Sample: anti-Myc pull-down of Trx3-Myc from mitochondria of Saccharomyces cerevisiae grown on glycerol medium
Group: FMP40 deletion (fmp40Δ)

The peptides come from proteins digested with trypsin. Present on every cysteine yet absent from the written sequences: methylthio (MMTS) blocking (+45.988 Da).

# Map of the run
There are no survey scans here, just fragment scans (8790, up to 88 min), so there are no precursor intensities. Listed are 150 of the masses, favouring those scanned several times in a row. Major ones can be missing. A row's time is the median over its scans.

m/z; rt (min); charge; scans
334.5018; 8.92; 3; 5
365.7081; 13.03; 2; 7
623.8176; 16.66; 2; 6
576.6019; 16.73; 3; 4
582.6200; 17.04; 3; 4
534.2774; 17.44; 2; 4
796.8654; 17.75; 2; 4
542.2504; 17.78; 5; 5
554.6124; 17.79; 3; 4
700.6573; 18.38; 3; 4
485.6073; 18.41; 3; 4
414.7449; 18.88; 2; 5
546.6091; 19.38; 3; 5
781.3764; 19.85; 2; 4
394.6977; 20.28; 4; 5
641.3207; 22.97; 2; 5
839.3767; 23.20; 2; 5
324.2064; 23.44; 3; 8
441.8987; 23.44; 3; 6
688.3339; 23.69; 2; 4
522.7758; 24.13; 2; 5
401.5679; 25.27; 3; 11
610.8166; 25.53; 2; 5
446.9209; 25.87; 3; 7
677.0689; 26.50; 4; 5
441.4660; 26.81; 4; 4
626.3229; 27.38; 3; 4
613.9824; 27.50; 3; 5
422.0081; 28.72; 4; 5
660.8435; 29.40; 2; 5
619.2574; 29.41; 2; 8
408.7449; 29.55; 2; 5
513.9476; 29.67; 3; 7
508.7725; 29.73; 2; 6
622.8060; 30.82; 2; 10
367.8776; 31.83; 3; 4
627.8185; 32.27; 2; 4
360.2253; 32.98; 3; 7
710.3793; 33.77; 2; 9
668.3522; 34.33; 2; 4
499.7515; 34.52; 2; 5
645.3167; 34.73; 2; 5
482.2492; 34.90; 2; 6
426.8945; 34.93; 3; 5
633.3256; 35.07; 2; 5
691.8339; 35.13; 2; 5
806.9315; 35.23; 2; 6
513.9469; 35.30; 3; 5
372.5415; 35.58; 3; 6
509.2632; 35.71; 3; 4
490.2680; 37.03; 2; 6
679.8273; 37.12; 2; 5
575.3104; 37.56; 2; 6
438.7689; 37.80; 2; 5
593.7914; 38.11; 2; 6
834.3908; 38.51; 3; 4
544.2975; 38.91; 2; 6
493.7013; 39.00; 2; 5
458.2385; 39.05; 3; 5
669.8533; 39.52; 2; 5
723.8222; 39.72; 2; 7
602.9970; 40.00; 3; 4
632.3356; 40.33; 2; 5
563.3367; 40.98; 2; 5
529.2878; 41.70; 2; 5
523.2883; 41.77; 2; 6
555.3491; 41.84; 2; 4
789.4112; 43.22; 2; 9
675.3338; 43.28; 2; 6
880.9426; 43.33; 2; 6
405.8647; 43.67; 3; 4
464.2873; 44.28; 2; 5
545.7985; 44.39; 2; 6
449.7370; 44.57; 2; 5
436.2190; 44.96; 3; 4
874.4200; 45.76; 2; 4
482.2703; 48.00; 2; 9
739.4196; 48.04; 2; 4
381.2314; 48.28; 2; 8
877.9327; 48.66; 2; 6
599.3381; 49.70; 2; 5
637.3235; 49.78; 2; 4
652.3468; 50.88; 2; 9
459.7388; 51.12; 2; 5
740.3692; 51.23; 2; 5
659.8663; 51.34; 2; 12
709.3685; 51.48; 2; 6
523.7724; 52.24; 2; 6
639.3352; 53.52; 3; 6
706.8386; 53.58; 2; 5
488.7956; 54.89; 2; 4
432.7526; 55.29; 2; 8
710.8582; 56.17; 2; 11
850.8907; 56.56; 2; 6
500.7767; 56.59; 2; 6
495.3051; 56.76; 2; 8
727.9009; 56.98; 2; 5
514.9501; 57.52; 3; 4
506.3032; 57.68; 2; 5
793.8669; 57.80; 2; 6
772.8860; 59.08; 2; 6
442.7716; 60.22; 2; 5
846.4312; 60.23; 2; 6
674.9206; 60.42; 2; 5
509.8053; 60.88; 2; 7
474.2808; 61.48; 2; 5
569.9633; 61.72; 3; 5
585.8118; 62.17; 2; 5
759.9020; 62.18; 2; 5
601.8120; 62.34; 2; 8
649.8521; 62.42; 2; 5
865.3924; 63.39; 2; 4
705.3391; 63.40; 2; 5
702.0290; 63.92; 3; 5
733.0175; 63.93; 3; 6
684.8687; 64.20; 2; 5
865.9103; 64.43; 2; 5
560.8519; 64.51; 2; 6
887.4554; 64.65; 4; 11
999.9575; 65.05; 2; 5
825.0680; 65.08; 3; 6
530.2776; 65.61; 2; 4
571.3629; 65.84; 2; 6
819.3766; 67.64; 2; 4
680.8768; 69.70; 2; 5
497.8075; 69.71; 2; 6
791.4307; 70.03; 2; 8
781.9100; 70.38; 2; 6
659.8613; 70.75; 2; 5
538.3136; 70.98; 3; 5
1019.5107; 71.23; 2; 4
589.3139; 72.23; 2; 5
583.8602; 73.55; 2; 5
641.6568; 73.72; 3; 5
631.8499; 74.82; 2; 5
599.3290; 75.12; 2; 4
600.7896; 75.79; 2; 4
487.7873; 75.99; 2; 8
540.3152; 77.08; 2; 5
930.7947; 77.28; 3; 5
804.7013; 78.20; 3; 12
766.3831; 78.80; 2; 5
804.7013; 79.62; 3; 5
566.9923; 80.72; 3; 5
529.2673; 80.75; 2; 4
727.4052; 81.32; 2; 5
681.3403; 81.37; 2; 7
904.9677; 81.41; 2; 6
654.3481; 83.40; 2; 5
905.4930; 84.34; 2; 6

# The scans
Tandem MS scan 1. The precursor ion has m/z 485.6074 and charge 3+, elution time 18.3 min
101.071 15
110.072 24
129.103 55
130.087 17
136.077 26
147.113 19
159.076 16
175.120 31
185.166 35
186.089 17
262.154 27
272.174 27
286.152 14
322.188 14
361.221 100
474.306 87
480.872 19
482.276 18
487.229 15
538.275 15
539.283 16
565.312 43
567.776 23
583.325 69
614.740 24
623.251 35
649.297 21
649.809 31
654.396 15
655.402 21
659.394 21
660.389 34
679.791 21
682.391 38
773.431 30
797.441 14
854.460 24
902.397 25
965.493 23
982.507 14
Peak labels: 175.120 -> y1 +R | 262.154 -> y2 +S | 361.221 -> y3 +V | 474.306 -> y4 +I | 659.394 -> y6 +GQ | 773.431 -> y7 +N | 286.152 -> b2 +ER | 482.276 -> b4 +PV | 583.325 -> b5 +T | 682.391 -> b6 +V | 565.312 -> b5-H2O | 539.283 -> b10-NH3^2 | 654.396 -> a6 | 186.089 -> internal GQ | 101.071 -> Q immonium
Putative peptide: ERPVTVNGQIVSR - 99%
From: Dihydrolipoyllysine-residue succinyltransferase component of 2-oxoglutarate dehydrogenase complex, mitochondrial (KGD2, P19262)

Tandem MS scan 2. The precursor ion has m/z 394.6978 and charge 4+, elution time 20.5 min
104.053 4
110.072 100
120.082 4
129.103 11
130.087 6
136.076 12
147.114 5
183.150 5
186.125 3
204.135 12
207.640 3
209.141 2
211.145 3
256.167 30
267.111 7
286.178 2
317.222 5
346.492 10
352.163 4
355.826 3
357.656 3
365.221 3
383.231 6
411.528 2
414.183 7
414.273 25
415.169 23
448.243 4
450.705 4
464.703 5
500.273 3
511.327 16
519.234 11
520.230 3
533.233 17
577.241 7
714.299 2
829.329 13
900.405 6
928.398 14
Peak labels: 147.114 -> y1 +K | 204.135 -> y2 +G | 317.222 -> y3 +L | 414.273 -> y4 +P | 207.640 -> y4^2 | 511.327 -> y5 +P | 256.167 -> y5^2 | 500.273 -> y9^2 | 267.111 -> b2 +HE | 414.183 -> b3 +F | 577.241 -> b4 +Y | 714.299 -> b5 +H | 357.656 -> b5^2 | 829.329 -> b6 +D | 415.169 -> b6^2 | 928.398 -> b7 +V | 464.703 -> b7^2 | 533.233 -> b8^2 +H | 355.826 -> b8^3 | 129.103 -> y1-H2O | 130.087 -> y1-NH3 | 186.125 -> y2-H2O | 900.405 -> a7 | 183.150 -> internal PL-CO | 211.145 -> internal PL | 352.163 -> internal HDV | 365.221 -> internal PPLG | 110.072 -> H immonium | 120.082 -> F immonium | 136.076 -> Y immonium
Putative peptide: HEFYHDVHPPLGK - 99%
From: Dolichyl-phosphate-mannose--protein mannosyltransferase 2 (PMT2, P31382) (or a close relative)

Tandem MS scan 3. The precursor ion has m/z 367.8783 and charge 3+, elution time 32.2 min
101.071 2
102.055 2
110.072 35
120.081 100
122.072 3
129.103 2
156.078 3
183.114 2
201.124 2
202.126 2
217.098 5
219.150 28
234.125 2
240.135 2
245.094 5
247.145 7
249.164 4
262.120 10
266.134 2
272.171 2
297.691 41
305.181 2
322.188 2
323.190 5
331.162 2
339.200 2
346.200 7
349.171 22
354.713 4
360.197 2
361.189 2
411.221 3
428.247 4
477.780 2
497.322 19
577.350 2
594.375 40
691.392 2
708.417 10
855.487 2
Peak labels: 272.171 -> y2 +PR | 497.322 -> y4 +PK | 249.164 -> y4^2 | 594.375 -> y5 +P | 297.691 -> y5^2 | 708.417 -> y6 +N | 354.713 -> y6^2 | 855.487 -> y7 +F | 428.247 -> y7^2 | 477.780 -> y8^2 +V | 247.145 -> b2 +FV | 577.350 -> y5-NH3 | 691.392 -> y6-NH3 | 346.200 -> y6-NH3^2 | 219.150 -> a2 | 234.125 -> internal FN-CO | 262.120 -> internal FN | 361.189 -> internal VFN | 120.081 -> F immonium
Putative peptide: FVFNPPKPR - 99%
From: Cytochrome c1, heme protein, mitochondrial (CYT1, P07143)

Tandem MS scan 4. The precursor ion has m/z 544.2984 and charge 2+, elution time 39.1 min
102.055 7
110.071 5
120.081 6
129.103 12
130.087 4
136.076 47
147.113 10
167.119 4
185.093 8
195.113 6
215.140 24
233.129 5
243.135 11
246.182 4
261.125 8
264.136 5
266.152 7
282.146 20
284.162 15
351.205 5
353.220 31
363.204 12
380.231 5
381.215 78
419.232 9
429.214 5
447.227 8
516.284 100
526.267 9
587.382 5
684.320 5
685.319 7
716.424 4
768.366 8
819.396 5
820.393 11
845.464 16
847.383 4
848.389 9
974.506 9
Peak labels: 147.113 -> y1 +K | 246.182 -> y2 +V | 587.382 -> y5 +IDI | 716.424 -> y6 +E | 845.464 -> y7 +E | 974.506 -> y8 +E | 243.135 -> b2 +LE | 129.103 -> y1-H2O | 130.087 -> y1-NH3 | 215.140 -> a2 | 102.055 -> E immonium
Putative peptide: LEEEIDIVK - 99%
From: MIOREX complex component 12 (MRX12, P47084)

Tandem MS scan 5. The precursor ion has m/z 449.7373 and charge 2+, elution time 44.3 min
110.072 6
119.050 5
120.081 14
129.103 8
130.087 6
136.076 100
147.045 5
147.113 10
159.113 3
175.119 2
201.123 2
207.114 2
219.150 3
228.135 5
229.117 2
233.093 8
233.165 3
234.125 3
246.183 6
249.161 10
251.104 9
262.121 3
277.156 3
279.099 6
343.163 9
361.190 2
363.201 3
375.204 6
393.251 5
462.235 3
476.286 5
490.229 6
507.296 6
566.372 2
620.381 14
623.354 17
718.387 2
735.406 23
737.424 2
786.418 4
Peak labels: 147.113 -> y1 +K | 246.183 -> y2 +V | 393.251 -> y3 +F | 507.296 -> y4 +N | 620.381 -> y5 +L | 735.406 -> y6 +D | 279.099 -> b2 +YD | 129.103 -> y1-H2O | 130.087 -> y1-NH3 | 718.387 -> y6-NH3 | 251.104 -> a2 | 228.135 -> internal LN | 234.125 -> internal NF-CO | 262.121 -> internal NF | 343.163 -> internal DLN | 361.190 -> internal NFV | 375.204 -> internal LNF | 120.081 -> F immonium | 136.076 -> Y immonium
Putative peptide: YDLNFVK - 99%
From: Succinate--CoA ligase [ADP-forming] subunit beta, mitochondrial (LSC2, P53312)

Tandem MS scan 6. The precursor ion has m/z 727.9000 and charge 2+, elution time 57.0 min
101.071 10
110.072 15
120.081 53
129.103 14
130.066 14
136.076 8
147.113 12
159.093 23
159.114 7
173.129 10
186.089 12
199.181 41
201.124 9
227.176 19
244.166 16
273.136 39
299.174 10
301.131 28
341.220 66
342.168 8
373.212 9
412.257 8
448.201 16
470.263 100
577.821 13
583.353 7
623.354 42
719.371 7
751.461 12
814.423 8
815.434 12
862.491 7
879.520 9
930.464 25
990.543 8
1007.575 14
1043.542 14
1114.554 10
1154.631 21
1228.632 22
Peak labels: 147.113 -> y1 +K | 373.212 -> y3 +PE | 470.263 -> y4 +P | 583.353 -> y5 +L | 815.434 -> y7 +TM | 930.464 -> y8 +D | 1043.542 -> y9 +I | 1228.632 -> y11 +GQ | 227.176 -> b2 +LL | 412.257 -> b4 +GQ | 129.103 -> y1-H2O | 199.181 -> a2 | 299.174 -> internal LGQ | 101.071 -> Q immonium
Putative peptide: LLGQIDTMLPPEK - 99%
From: Presequence protease, mitochondrial (CYM1, P32898)

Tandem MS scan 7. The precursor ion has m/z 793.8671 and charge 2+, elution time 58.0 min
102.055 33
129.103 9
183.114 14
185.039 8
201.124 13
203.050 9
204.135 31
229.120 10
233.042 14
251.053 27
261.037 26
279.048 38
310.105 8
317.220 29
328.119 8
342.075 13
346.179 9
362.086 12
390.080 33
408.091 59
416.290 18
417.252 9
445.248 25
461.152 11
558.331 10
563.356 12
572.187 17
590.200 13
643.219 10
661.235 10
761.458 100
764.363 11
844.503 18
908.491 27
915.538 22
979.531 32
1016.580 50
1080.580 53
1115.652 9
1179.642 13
Peak labels: 204.135 -> y2 +GK | 317.220 -> y3 +L | 416.290 -> y4 +V | 563.356 -> y5 +F | 761.458 -> y7 +PT | 908.491 -> y8 +M[Oxidation] | 979.531 -> y9 +A | 1080.580 -> y10 +T | 1179.642 -> y11 +V | 279.048 -> b2 +EC | 408.091 -> b3 +E | 129.103 -> y1-H2O | 915.538 -> y9-CH4SO | 1016.580 -> y10-CH4SO | 1115.652 -> y11-CH4SO | 261.037 -> b2-H2O | 390.080 -> b3-H2O | 590.200 -> b5-H2O | 661.235 -> b6-H2O | 102.055 -> a1 | 251.053 -> a2 | 183.114 -> internal VT-H2O | 201.124 -> internal VT | 229.120 -> internal EV | 346.179 -> internal PTF | 417.252 -> internal FVLG | 445.248 -> internal PTFV | 558.331 -> internal PTFVL
Putative peptide: ECEVTAM[Oxidation]PTFVLGK - 99%
From: Thioredoxin-3, mitochondrial (TRX3, P25372)

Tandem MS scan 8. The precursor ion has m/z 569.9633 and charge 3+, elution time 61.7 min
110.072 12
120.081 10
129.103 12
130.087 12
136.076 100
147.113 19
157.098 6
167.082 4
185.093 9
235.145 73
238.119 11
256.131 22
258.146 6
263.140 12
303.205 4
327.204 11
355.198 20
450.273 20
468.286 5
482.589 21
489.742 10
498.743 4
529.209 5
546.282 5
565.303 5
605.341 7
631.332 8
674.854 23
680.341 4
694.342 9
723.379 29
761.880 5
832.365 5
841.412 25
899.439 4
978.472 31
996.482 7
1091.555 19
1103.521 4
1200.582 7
Peak labels: 147.113 -> y1 +K | 303.205 -> y3 +GV | 450.273 -> y4 +F | 565.303 -> y5 +D | 694.342 -> y6 +E | 841.412 -> y7 +F | 978.472 -> y8 +H | 489.742 -> y8^2 | 1091.555 -> y9 +L | 546.282 -> y9^2 | 631.332 -> y11^2 +AV | 674.854 -> y12^2 +S | 723.379 -> y13^2 +P | 482.589 -> y13^3 | 263.140 -> b2 +VY | 129.103 -> y1-H2O | 130.087 -> y1-NH3 | 235.145 -> a2 | 157.098 -> internal GV | 167.082 -> internal PS-H2O | 185.093 -> internal PS | 238.119 -> internal PSA-H2O | 256.131 -> internal PSA | 258.146 -> internal SAV | 355.198 -> internal PSAV | 468.286 -> internal PSAVL | 529.209 -> internal HFED | 605.341 -> internal PSAVLH | 110.072 -> H immonium | 120.081 -> F immonium | 136.076 -> Y immonium
Putative peptide: VYPSAVLHFEDFGVK - 99%
From: NAD-dependent malic enzyme, mitochondrial (MAE1, P36013)

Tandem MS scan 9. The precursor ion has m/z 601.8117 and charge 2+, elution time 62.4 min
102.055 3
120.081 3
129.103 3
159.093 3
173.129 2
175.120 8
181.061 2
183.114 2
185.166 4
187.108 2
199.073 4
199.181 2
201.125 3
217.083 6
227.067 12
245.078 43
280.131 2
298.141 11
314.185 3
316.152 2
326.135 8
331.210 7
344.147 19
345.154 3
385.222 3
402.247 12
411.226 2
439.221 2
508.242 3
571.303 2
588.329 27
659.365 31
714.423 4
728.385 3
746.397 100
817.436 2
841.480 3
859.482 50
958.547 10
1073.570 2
Peak labels: 175.120 -> y1 +R | 331.210 -> y3 +GV | 402.247 -> y4 +A | 588.329 -> y5 +W | 659.365 -> y6 +A | 746.397 -> y7 +S | 859.482 -> y8 +L | 958.547 -> y9 +V | 1073.570 -> y10 +D | 245.078 -> b2 +ED | 344.147 -> b3 +V | 314.185 -> y3-NH3 | 385.222 -> y4-NH3 | 571.303 -> y5-NH3 | 728.385 -> y7-H2O | 227.067 -> b2-H2O | 326.135 -> b3-H2O | 439.221 -> b4-H2O | 102.055 -> a1 | 217.083 -> a2 | 316.152 -> a3 | 173.129 -> internal LS-CO | 183.114 -> internal LS-H2O | 201.125 -> internal LS | 345.154 -> internal SAW | 159.093 -> W immonium
Putative peptide: EDVLSAWAGVR - 99%
From: Glycerol-3-phosphate dehydrogenase, mitochondrial (GUT2, P32191)

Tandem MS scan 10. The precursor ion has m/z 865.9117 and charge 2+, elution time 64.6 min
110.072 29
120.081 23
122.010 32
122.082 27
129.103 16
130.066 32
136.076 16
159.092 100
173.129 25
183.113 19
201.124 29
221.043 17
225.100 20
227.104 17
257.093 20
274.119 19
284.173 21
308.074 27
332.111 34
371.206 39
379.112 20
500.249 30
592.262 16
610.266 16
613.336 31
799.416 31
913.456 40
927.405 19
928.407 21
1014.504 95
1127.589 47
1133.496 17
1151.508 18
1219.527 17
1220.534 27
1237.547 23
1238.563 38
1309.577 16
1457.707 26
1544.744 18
Peak labels: 284.173 -> y2 +HK | 371.206 -> y3 +S | 500.249 -> y4 +E | 613.336 -> y5 +L | 799.416 -> y6 +W | 913.456 -> y7 +N | 1014.504 -> y8 +T | 1127.589 -> y9 +L | 1457.707 -> y12 +SDQ | 1544.744 -> y13 +S | 274.119 -> b2 +WS | 129.103 -> y1-H2O | 225.100 -> internal SH | 110.072 -> H immonium | 159.092 -> W immonium
Putative peptide: WSSDQLTNWLESHK - 99%
From: Meiotic sister chromatid recombination protein 1 (MSC1, Q03104)

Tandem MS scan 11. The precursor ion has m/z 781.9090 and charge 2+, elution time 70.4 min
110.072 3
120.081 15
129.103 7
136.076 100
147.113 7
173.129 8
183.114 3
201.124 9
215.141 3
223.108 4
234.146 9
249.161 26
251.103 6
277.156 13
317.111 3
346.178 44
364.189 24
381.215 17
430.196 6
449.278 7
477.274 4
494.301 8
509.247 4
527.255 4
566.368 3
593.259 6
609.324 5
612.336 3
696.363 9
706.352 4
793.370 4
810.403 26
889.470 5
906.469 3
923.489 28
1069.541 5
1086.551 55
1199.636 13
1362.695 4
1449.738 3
Peak labels: 147.113 -> y1 +K | 234.146 -> y2 +S | 381.215 -> y3 +F | 494.301 -> y4 +I | 609.324 -> y5 +D | 696.363 -> y6 +S | 810.403 -> y7 +N | 923.489 -> y8 +L | 1086.551 -> y9 +Y | 1199.636 -> y10 +I | 1362.695 -> y11 +Y | 1449.738 -> y12 +S | 201.124 -> b2 +LS | 364.189 -> b3 +Y | 477.274 -> b4 +I | 129.103 -> y1-H2O | 793.370 -> y7-NH3 | 906.469 -> y8-NH3 | 183.114 -> b2-H2O | 346.178 -> b3-H2O | 173.129 -> a2 | 449.278 -> a4 | 223.108 -> internal SY-CO | 249.161 -> internal YI-CO | 251.103 -> internal SY | 277.156 -> internal YI | 317.111 -> internal NSD | 430.196 -> internal LNSD | 527.255 -> internal SYIY | 120.081 -> F immonium | 136.076 -> Y immonium
Putative peptide: LSYIYLNSDIFSK - 99%
From: Small ribosomal subunit protein uS3m (VAR1, P02381)

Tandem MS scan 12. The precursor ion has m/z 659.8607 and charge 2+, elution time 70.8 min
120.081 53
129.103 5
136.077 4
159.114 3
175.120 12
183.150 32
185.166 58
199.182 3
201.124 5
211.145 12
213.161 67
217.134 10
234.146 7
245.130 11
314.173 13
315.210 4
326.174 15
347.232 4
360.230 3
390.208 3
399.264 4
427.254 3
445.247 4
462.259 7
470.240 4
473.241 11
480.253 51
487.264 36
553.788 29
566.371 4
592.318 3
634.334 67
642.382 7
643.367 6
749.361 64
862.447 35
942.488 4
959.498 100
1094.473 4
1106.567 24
Peak labels: 175.120 -> y1 +R | 390.208 -> y3 +SQ | 487.264 -> y4 +P | 634.334 -> y5 +F | 749.361 -> y6 +D | 862.447 -> y7 +I | 959.498 -> y8 +P | 480.253 -> y8^2 | 1106.567 -> y9 +F | 553.788 -> y9^2 | 213.161 -> b2 +LV | 360.230 -> b3 +F | 470.240 -> y4-NH3 | 185.166 -> a2 | 183.150 -> internal PI-CO | 211.145 -> internal PI | 217.134 -> internal FP-CO | 245.130 -> internal FP | 326.174 -> internal PID | 473.241 -> internal FPID | 120.081 -> F immonium
Putative peptide: LVFPIDFPSQR - 99%
From: Signal peptidase complex subunit 1 (SPC1, P46965)

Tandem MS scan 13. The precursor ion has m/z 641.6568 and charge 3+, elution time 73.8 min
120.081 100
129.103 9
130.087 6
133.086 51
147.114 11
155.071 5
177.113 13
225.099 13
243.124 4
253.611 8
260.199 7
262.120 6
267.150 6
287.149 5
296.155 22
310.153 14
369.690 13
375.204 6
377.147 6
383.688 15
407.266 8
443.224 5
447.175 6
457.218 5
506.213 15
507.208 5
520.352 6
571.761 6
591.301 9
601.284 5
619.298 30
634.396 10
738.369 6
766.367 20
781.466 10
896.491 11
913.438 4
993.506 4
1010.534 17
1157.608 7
Peak labels: 147.114 -> y1 +K | 260.199 -> y2 +L | 407.266 -> y3 +F | 520.352 -> y4 +L | 634.396 -> y5 +N | 781.466 -> y6 +F | 896.491 -> y7 +D | 1010.534 -> y8 +N | 1157.608 -> y9 +F | 225.099 -> b2 +SH | 506.213 -> b5 +SHG | 253.611 -> b5^2 | 619.298 -> b6 +L | 310.153 -> b6^2 | 766.367 -> b7 +F | 383.688 -> b7^2 | 913.438 -> b8 +F | 457.218 -> b8^2 | 571.761 -> b10^2 +ND | 129.103 -> y1-H2O | 130.087 -> y1-NH3 | 993.506 -> y8-NH3 | 601.284 -> b6-H2O | 591.301 -> a6 | 738.369 -> a7 | 262.120 -> internal FN | 375.204 -> internal FNL | 377.147 -> internal FND | 120.081 -> F immonium
Putative peptide: SHSHGLFFNDFNLFLK - 99%
From: Mitochondrial peculiar membrane protein 1 (MPM1, P40364)

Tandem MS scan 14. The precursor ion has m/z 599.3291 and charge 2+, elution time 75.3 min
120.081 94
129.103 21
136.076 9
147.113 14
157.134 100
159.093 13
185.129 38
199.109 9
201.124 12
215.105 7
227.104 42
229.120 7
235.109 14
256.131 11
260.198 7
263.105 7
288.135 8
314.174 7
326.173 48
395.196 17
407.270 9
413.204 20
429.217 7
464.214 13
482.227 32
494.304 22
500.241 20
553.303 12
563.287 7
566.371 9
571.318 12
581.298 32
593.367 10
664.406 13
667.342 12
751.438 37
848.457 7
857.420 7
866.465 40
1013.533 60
Peak labels: 147.113 -> y1 +K | 260.198 -> y2 +L | 407.270 -> y3 +F | 494.304 -> y4 +S | 593.367 -> y5 +V | 664.406 -> y6 +A | 751.438 -> y7 +S | 866.465 -> y8 +D | 1013.533 -> y9 +F | 185.129 -> b2 +AL | 129.103 -> y1-H2O | 848.457 -> y8-H2O | 429.217 -> b4-H2O | 157.134 -> a2 | 235.109 -> internal SF | 263.105 -> internal FD | 120.081 -> F immonium
Putative peptide: ALFDSAVSFLK - 99%
From: Peroxisomal membrane protein PEX14 (PEX14, P53112)

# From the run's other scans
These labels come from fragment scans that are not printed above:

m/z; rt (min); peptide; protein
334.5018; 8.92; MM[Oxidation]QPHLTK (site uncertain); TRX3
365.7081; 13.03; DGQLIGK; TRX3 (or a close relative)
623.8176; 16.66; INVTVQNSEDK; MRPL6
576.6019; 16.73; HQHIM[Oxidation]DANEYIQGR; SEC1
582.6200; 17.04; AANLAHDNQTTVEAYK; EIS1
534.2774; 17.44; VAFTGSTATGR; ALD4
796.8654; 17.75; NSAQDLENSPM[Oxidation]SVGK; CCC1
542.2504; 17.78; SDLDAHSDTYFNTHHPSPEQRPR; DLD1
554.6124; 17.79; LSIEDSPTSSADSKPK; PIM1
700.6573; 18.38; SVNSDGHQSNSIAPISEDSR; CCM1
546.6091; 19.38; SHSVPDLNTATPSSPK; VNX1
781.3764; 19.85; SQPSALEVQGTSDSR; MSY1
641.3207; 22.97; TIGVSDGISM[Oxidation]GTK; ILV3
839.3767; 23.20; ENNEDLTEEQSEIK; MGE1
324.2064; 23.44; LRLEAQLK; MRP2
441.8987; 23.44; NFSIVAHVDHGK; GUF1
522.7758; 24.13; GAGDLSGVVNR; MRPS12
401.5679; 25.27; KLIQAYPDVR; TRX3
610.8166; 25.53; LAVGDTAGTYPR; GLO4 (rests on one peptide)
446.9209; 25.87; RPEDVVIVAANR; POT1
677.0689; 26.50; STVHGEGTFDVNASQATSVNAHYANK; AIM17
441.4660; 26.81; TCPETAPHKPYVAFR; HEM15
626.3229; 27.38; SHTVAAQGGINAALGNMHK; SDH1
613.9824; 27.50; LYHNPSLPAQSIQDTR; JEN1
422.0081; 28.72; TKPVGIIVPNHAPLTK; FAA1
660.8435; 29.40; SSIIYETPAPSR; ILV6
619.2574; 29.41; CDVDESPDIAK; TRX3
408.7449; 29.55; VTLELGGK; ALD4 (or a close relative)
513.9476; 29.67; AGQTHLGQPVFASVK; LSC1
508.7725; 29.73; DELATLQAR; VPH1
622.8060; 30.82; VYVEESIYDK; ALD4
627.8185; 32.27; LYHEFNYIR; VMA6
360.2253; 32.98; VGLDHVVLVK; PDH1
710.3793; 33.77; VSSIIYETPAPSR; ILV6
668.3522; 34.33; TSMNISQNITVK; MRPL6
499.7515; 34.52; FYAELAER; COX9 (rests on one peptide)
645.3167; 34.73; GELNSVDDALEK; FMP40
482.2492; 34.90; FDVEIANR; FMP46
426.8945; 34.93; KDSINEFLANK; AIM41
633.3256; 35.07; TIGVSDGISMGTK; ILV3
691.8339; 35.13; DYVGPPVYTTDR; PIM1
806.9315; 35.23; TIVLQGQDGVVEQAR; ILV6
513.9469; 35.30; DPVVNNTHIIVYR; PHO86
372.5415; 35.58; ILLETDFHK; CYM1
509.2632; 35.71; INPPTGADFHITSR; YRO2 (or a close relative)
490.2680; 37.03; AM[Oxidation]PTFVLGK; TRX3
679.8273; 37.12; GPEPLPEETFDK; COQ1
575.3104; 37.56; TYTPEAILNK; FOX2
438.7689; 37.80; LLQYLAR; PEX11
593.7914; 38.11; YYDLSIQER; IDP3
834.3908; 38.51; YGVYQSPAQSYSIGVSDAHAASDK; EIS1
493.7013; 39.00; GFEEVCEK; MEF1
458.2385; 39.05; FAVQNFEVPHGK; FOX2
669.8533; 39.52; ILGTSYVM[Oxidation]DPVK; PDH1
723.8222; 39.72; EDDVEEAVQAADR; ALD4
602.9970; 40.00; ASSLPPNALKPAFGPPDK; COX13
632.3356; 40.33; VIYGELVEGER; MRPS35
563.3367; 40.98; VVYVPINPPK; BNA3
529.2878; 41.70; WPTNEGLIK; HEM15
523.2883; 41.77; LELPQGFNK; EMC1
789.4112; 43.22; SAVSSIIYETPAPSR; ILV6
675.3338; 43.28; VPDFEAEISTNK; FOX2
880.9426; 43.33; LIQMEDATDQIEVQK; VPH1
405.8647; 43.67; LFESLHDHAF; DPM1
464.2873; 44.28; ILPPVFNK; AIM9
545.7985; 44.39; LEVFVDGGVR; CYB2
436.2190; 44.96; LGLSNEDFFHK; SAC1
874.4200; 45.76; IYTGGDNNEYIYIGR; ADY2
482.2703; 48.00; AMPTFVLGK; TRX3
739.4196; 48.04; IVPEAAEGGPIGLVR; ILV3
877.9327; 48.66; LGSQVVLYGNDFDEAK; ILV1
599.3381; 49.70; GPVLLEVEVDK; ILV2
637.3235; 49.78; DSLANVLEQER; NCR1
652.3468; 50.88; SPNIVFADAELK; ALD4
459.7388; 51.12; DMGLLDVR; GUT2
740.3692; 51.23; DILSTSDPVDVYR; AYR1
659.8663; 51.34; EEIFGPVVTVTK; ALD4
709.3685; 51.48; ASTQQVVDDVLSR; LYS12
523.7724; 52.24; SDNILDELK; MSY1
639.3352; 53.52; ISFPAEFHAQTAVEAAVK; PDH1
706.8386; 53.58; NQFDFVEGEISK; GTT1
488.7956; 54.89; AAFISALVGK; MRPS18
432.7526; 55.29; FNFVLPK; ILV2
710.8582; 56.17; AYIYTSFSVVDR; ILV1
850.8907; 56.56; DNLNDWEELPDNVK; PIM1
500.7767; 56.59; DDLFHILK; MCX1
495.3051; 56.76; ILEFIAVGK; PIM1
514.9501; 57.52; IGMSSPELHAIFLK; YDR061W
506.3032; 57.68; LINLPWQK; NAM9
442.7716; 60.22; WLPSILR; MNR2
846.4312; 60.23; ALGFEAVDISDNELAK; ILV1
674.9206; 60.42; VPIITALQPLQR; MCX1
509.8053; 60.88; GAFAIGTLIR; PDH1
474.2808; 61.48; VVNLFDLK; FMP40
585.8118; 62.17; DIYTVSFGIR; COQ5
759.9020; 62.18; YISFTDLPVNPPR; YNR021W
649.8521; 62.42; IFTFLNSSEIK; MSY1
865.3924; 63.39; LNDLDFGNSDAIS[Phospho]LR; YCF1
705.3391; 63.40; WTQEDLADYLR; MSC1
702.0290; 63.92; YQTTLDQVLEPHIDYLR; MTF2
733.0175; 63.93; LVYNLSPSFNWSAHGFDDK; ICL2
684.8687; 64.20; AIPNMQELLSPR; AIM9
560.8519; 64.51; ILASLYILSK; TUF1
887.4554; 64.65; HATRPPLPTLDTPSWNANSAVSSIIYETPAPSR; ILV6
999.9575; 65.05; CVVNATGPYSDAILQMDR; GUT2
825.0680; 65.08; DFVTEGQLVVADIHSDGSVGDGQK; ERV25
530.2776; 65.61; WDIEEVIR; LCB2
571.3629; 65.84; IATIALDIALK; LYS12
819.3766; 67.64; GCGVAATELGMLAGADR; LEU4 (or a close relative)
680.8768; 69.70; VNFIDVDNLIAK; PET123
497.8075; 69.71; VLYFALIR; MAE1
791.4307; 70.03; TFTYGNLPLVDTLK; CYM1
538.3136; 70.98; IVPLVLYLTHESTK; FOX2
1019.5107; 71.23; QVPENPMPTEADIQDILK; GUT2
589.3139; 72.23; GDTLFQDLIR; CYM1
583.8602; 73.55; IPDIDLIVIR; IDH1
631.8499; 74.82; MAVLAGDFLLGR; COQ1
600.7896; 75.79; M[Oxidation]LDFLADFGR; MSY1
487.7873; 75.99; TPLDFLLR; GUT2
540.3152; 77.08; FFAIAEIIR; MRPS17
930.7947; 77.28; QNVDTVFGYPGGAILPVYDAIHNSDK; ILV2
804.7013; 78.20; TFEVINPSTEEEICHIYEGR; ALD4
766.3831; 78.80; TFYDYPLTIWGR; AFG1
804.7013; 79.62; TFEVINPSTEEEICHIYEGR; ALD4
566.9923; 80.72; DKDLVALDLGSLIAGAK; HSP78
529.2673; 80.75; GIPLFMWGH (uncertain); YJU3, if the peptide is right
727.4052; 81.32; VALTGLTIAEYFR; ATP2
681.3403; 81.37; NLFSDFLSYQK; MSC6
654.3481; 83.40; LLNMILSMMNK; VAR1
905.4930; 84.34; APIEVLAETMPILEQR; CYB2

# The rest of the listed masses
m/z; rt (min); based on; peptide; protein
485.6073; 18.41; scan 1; ERPVTVNGQIVSR; KGD2
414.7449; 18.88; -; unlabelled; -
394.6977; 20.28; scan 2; HEFYHDVHPPLGK; PMT2 (or a close relative)
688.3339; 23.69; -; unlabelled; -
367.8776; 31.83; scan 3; FVFNPPKPR; CYT1
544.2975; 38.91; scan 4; LEEEIDIVK; MRX12
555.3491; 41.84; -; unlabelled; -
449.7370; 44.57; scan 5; YDLNFVK; LSC2
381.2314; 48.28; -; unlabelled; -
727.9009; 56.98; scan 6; LLGQIDTMLPPEK; CYM1
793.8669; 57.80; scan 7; ECEVTAM[Oxidation]PTFVLGK; TRX3
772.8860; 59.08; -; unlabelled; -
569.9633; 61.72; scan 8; VYPSAVLHFEDFGVK; MAE1
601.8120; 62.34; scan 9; EDVLSAWAGVR; GUT2
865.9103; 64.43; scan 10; WSSDQLTNWLESHK; MSC1
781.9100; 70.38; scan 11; LSYIYLNSDIFSK; VAR1
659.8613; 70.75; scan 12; LVFPIDFPSQR; SPC1
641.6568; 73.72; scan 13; SHSHGLFFNDFNLFLK; MPM1
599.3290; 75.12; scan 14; ALFDSAVSFLK; PEX14
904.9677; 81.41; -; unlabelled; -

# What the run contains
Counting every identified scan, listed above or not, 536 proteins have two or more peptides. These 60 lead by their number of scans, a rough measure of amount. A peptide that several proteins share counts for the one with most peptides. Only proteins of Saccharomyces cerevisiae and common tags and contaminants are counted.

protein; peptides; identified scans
Potassium-activated aldehyde dehydrogenase, mitochondrial (ALD4, P46367); 50; 240
Acetolactate synthase small subunit, mitochondrial (ILV6, P25605); 47; 215
Threonine dehydratase, mitochondrial (ILV1, P00927); 29; 164
Thioredoxin-3, mitochondrial (TRX3, P25372); 19; 154
Dihydroxy-acid dehydratase, mitochondrial (ILV3, P39522); 31; 150
Acetolactate synthase catalytic subunit, mitochondrial (ILV2, P07342); 36; 122
Glycerol-3-phosphate dehydrogenase, mitochondrial (GUT2, P32191); 31; 105
Heat shock protein 60, mitochondrial (HSP60, P19882); 21; 103
Flavohemoprotein (YHB1, P39676); 19; 90
ATP synthase subunit alpha, mitochondrial (ATP1, P07251); 24; 84
Import motor subunit, mitochondrial (SSC1, P0CS90); 21; 81
Peroxisomal hydratase-dehydrogenase-epimerase (FOX2, Q02207); 32; 80
NAD-dependent malic enzyme, mitochondrial (MAE1, P36013); 26; 76
Lon protease homolog, mitochondrial (PIM1, P36775); 29; 75
2-isopropylmalate synthase (LEU4, P06208); 23; 75
Long-chain-fatty-acid--CoA ligase 1 (FAA1, P30624); 23; 74
Aconitate hydratase, mitochondrial (ACO1, P19414); 19; 71
Presequence protease, mitochondrial (CYM1, P32898); 29; 68
V-type proton ATPase subunit a, vacuolar isoform (VPH1, P32563); 18; 65
Heat shock protein 78, mitochondrial (HSP78, P33416); 30; 63
Meiotic sister chromatid recombination protein 1 (MSC1, Q03104); 17; 63
Probable 2-methylcitrate dehydratase (PDH1, Q12428); 21; 62
Homoisocitrate dehydrogenase, mitochondrial (LYS12, P40495); 14; 62
Ketol-acid reductoisomerase, mitochondrial (ILV5, P06168); 15; 58
Alcohol dehydrogenase 3, mitochondrial (ADH3, P07246); 10; 58
Plasma membrane ATPase 1 (PMA1, P05030); 14; 55
Elongation factor Tu, mitochondrial (TUF1, P02992); 20; 53
Succinate--CoA ligase [ADP-forming] subunit beta, mitochondrial (LSC2, P53312); 15; 52
ATP synthase subunit beta, mitochondrial (ATP2, P00830); 21; 49
Elongation factor 1-alpha (TEF1, P02994); 13; 49
Non-selective voltage-gated ion channel 1 (POR1, P04840); 12; 49
Protein adenylyltransferase SelO, mitochondrial (FMP40, Q08968); 21; 48
Sterol 24-C-methyltransferase ERG6 (ERG6, P25087); 18; 48
Vacuolar transporter chaperone 3 complex subunit 3 (VTC3, Q02725); 18; 47
Vacuolar transporter chaperone complex subunit 4 (VTC4, P47075); 15; 46
Altered inheritance of mitochondria protein 9, mitochondrial (AIM9, P40053); 22; 45
Elongation factor G, mitochondrial (MEF1, P25039); 15; 44
Ferrochelatase, mitochondrial (HEM15, P16622); 16; 43
Citrate synthase, mitochondrial (CIT1, P00890); 13; 43
Sphingolipid long chain base-responsive protein PIL1 (PIL1, P53252); 12; 42
Succinate--CoA ligase [ADP-forming] subunit alpha, mitochondrial (LSC1, P53598); 11; 40
Endoplasmic reticulum chaperone BiP (KAR2, P16474); 16; 39
Isocitrate dehydrogenase [NAD] subunit 1, mitochondrial (IDH1, P28834); 14; 39
Altered inheritance of mitochondria protein 41, mitochondrial (AIM41, Q12032); 9; 39
Meiotic sister-chromatid recombination protein 6, mitochondrial (MSC6, Q08818); 16; 38
Small ribosomal subunit protein uS3m (VAR1, P02381); 12; 38
Pyruvate kinase 1 (CDC19, P00549); 15; 37
L-lactate dehydrogenase (cytochrome) (CYB2, P00175); 13; 35
Valine--tRNA ligase, mitochondrial (VAS1, P07806); 20; 34
Mitochondrial peculiar membrane protein 1 (MPM1, P40364); 8; 34
Mitochondrial 2-methylisocitrate lyase ICL2 (ICL2, Q12031); 13; 33
Fumarate hydratase, mitochondrial (FUM1, P08417); 10; 33
Branched-chain-amino-acid aminotransferase, mitochondrial (BAT1, P38891); 15; 32
Isocitrate dehydrogenase [NADP] (IDP3, P53982); 14; 32
Casein kinase I homolog 2 (YCK2, P23292); 13; 32
Aldehyde dehydrogenase 5, mitochondrial (ALD5, P40047); 13; 32
Cytochrome b-c1 complex subunit 2, mitochondrial (QCR2, P07257); 11; 31
Tyrosine--tRNA ligase, mitochondrial (MSY1, P48527); 10; 31
Rotenone-insensitive NADH-ubiquinone oxidoreductase, mitochondrial (NDI1, P32340); 17; 30
Homocitrate dehydratase, mitochondrial (ACO2, P39533); 14; 30